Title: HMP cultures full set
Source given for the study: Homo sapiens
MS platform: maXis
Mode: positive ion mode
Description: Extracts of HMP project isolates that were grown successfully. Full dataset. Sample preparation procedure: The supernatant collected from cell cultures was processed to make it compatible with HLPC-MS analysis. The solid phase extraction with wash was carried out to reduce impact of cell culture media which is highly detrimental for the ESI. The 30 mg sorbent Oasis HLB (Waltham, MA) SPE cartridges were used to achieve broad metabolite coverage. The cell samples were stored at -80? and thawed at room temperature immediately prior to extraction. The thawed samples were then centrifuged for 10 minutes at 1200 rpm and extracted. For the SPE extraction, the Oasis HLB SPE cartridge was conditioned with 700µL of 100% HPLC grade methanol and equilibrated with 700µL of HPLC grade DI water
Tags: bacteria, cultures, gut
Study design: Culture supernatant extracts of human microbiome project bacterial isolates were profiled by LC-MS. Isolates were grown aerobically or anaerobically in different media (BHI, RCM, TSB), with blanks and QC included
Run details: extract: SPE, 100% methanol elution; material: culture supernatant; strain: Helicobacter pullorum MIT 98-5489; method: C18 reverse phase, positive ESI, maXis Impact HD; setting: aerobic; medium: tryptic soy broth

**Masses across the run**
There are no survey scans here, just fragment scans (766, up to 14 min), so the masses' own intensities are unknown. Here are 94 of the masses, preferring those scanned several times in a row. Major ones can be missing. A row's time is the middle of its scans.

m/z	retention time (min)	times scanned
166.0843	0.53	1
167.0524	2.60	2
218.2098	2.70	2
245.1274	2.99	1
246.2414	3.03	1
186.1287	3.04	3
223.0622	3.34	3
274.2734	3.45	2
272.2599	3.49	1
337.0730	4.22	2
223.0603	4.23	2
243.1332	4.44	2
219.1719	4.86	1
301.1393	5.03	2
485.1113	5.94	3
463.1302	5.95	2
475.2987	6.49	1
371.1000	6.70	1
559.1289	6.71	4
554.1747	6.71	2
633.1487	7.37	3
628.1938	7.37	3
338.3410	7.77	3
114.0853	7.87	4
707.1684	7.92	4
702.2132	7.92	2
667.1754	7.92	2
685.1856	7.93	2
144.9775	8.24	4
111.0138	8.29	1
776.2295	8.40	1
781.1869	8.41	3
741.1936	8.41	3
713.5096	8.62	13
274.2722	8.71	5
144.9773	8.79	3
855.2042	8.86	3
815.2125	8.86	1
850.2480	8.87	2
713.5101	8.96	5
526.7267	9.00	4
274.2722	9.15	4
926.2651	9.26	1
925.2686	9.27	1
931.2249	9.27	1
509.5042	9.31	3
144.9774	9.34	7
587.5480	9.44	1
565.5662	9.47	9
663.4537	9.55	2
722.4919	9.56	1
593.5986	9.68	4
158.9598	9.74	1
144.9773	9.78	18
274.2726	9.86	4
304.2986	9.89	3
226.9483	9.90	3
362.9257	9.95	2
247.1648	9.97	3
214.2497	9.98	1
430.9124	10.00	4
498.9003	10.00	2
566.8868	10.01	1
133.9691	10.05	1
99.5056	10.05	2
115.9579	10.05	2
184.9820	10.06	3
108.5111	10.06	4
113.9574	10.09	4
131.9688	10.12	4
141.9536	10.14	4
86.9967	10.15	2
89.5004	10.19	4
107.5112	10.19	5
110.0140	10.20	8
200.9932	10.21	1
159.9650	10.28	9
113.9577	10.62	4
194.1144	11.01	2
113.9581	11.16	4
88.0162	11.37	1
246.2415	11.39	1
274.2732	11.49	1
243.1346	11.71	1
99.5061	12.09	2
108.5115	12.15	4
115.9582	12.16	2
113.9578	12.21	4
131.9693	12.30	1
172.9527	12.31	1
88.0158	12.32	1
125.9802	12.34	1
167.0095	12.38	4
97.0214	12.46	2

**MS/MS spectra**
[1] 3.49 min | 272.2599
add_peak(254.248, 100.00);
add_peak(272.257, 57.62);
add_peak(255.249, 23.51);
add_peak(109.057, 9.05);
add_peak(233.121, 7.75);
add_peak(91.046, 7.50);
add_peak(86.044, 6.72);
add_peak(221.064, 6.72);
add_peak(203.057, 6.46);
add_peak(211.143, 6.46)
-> Likely formula C16H33NO2 ([M+H]+, ion C16H34NO2+). This scan alone may not settle the call. Estimated probability 0.77.
Peaks: m/z 254.248 C16H32NO+; m/z 272.257 precursor

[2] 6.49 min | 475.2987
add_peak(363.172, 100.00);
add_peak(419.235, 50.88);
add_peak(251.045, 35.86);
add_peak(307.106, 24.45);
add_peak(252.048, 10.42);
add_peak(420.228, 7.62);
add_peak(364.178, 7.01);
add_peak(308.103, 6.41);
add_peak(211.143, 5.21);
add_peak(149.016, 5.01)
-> Likely formula C28H43O4P ([M+H]+, ion C28H44O4P+). Estimated probability 0.87.
Peaks: m/z 251.045 C12H12O4P+; m/z 307.106 C16H20O4P+; m/z 363.172 C20H28O4P+; m/z 419.235 C24H36O4P+

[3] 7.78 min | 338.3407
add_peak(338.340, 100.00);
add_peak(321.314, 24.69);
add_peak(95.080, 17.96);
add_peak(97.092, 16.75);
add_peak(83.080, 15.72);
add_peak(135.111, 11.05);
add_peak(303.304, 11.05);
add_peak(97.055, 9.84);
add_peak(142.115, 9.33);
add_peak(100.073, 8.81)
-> Likely the lipid FA 22:1 amide (C22H43NO, [M+H]+).

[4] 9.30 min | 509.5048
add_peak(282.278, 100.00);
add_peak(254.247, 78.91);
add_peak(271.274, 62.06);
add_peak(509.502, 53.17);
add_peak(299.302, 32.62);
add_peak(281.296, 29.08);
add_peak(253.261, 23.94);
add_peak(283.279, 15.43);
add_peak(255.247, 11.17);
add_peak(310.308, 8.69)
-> Likely formula C32H64N2O2 ([M+H]+, ion C32H65N2O2+). Estimated probability 0.93.
Peaks: m/z 253.261 C16H33N2+; m/z 254.247 C16H32NO+; m/z 271.274 C16H35N2O+; m/z 281.296 C18H37N2+; m/z 282.278 C18H36NO+; m/z 310.308 C20H40NO+; m/z 509.502 precursor
Candidates for C32H64N2O2 [M+H]+, with the chance of each: N-[2-(tetradecanoylamino)ethyl]hexadecanamide, CCCCCCCCCCCCCCCC(=O)NCCNC(=O)CCCCCCCCCCCCC, p=0.50; other, p=0.50

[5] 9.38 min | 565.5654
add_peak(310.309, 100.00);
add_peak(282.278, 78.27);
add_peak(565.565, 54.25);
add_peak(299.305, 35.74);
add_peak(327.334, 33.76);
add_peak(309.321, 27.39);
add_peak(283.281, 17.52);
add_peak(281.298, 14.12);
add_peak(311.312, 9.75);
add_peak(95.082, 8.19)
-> Likely N-[2-(hexadecanoylamino)ethyl]octadecanamide, CCCCCCCCCCCCCCCCCC(=O)NCCNC(=O)CCCCCCCCCCCCCCC or a close isomer (C36H72N2O2, [M+H]+). Estimated probability 0.74. Class: Fatty Acyls. This scan alone may not settle the call.
Peaks: m/z 282.278 C18H36NO+; m/z 299.305 C18H39N2O+; m/z 310.309 C20H40NO+; m/z 327.334 C20H43N2O+; m/z 565.565 precursor

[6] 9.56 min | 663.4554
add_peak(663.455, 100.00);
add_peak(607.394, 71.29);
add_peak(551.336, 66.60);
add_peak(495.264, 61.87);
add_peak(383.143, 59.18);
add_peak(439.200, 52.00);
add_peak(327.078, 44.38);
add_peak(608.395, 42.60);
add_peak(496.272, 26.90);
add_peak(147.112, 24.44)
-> [M+H]+ of C42H63O4P; best candidate, uncertain: Tris(2,4-di-tert-butylphenyl)phosphate, CC(C)(C)c1ccc(OP(=O)(Oc2ccc(C(C)(C)C)cc2C(C)(C)C)Oc2ccc(C(C)(C)C)cc2C(C)(C)C)c(C(C)(C)C)c1. Estimated probability 0.60. Class: Organic phosphoric acids and derivatives.
Peaks: m/z 439.200 C26H32O4P+; m/z 495.264 C30H40O4P+; m/z 496.272 C30H41O4P+•; m/z 607.394 C38H56O4P+; m/z 608.395 C38H57O4P+•; m/z 663.455 precursor
Candidates for C42H63O4P [M+H]+, with the chance of each: Tris(2,4-di-tert-butylphenyl)phosphate, CC(C)(C)c1ccc(OP(=O)(Oc2ccc(C(C)(C)C)cc2C(C)(C)C)Oc2ccc(C(C)(C)C)cc2C(C)(C)C)c(C(C)(C)C)c1, p=0.60; other, p=0.40

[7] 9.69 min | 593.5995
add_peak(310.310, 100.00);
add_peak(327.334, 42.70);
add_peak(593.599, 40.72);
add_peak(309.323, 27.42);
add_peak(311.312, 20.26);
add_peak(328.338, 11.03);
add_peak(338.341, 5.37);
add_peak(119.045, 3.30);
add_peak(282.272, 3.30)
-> Likely CCCCCCCCCCCCCCCCCC(=O)NCCNC(=O)CCCCCCCCCCCCCCCCC or a close isomer (C38H76N2O2, [M+H]+). Estimated probability 0.74. Class: Fatty Acyls.
Peaks: m/z 309.323 C20H41N2+; m/z 310.310 C20H40NO+; m/z 327.334 C20H43N2O+; m/z 338.341 C22H44NO+; m/z 593.599 precursor

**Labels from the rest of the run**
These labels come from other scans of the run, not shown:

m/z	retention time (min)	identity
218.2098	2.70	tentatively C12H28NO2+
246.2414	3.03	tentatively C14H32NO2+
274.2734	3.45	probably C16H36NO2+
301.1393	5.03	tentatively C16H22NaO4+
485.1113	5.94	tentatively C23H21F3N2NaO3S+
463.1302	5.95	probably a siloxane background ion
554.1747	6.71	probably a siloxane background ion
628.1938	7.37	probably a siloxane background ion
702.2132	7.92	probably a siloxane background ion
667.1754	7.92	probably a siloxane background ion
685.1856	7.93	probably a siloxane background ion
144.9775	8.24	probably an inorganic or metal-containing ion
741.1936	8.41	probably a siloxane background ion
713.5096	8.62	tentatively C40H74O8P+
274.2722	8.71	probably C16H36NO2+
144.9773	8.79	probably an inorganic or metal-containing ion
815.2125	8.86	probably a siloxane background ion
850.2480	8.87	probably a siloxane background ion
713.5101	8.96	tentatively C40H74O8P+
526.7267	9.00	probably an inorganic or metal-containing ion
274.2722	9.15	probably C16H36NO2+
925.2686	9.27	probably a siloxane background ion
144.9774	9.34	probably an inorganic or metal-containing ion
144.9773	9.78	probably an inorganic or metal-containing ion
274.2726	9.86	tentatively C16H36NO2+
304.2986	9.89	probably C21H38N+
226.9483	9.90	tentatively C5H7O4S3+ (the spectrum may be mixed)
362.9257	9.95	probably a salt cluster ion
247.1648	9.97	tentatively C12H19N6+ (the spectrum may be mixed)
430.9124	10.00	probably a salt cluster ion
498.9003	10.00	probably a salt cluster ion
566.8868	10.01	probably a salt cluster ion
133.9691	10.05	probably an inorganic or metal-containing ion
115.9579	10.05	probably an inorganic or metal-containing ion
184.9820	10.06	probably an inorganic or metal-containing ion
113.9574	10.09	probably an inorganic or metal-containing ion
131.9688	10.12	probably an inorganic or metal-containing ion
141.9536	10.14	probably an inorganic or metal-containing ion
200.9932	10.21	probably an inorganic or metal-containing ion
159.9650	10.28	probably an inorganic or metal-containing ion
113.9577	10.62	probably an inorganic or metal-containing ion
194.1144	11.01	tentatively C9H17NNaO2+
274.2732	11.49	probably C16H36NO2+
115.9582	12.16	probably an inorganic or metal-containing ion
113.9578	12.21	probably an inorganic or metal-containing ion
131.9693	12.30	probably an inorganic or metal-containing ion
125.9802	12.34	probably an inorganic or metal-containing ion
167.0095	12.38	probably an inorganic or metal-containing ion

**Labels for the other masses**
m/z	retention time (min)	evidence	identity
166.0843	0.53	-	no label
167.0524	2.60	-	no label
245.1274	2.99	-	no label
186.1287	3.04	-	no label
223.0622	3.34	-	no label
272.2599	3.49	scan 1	probably C16H33NO2 [M+H]+
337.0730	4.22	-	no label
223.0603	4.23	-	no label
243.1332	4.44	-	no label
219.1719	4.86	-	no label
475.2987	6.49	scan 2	probably C28H43O4P [M+H]+
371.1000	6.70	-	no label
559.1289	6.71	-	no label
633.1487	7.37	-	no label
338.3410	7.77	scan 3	likely FA 22:1 amide, C22H43NO [M+H]+, usually a lab contaminant
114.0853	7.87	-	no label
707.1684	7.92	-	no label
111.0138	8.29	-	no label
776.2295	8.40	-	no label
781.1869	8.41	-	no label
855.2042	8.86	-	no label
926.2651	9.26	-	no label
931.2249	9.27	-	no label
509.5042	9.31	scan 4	probably C32H64N2O2 [M+H]+
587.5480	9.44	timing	probably [M+Na]+ of the molecule that gives 565.5662 (likely N-[2-(hexadecanoylamino)ethyl]octadecanamide or an isomer), usually a lab contaminant
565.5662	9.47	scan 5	likely N-[2-(hexadecanoylamino)ethyl]octadecanamide or an isomer, C36H72N2O2 [M+H]+, usually a lab contaminant
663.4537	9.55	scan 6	tentatively Tris(2,4-di-tert-butylphenyl)phosphate, C42H63O4P [M+H]+, usually a lab contaminant
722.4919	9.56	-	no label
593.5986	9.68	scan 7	likely CCCCCCCCCCCCCCCCCC(=O)NCCNC(=O)CCCCCCCCCCCCCCCCC or an isomer, C38H76N2O2 [M+H]+, usually a lab contaminant
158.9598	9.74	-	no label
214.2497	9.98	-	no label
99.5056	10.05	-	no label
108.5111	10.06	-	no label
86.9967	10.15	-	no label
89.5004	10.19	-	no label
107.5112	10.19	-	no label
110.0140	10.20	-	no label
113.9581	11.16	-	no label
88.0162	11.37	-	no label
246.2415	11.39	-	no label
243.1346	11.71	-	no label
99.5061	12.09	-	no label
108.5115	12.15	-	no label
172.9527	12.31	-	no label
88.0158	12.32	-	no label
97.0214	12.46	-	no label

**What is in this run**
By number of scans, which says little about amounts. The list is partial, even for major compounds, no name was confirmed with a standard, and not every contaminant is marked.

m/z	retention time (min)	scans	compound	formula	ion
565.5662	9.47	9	likely N-[2-(hexadecanoylamino)ethyl]octadecanamide or an isomer, usually a lab contaminant	C36H72N2O2	[M+H]+
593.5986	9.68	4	likely CCCCCCCCCCCCCCCCCC(=O)NCCNC(=O)CCCCCCCCCCCCCCCCC or an isomer, usually a lab contaminant	C38H76N2O2	[M+H]+
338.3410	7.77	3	likely FA 22:1 amide, usually a lab contaminant	C22H43NO	[M+H]+
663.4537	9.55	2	tentatively Tris(2,4-di-tert-butylphenyl)phosphate, usually a lab contaminant	C42H63O4P	[M+H]+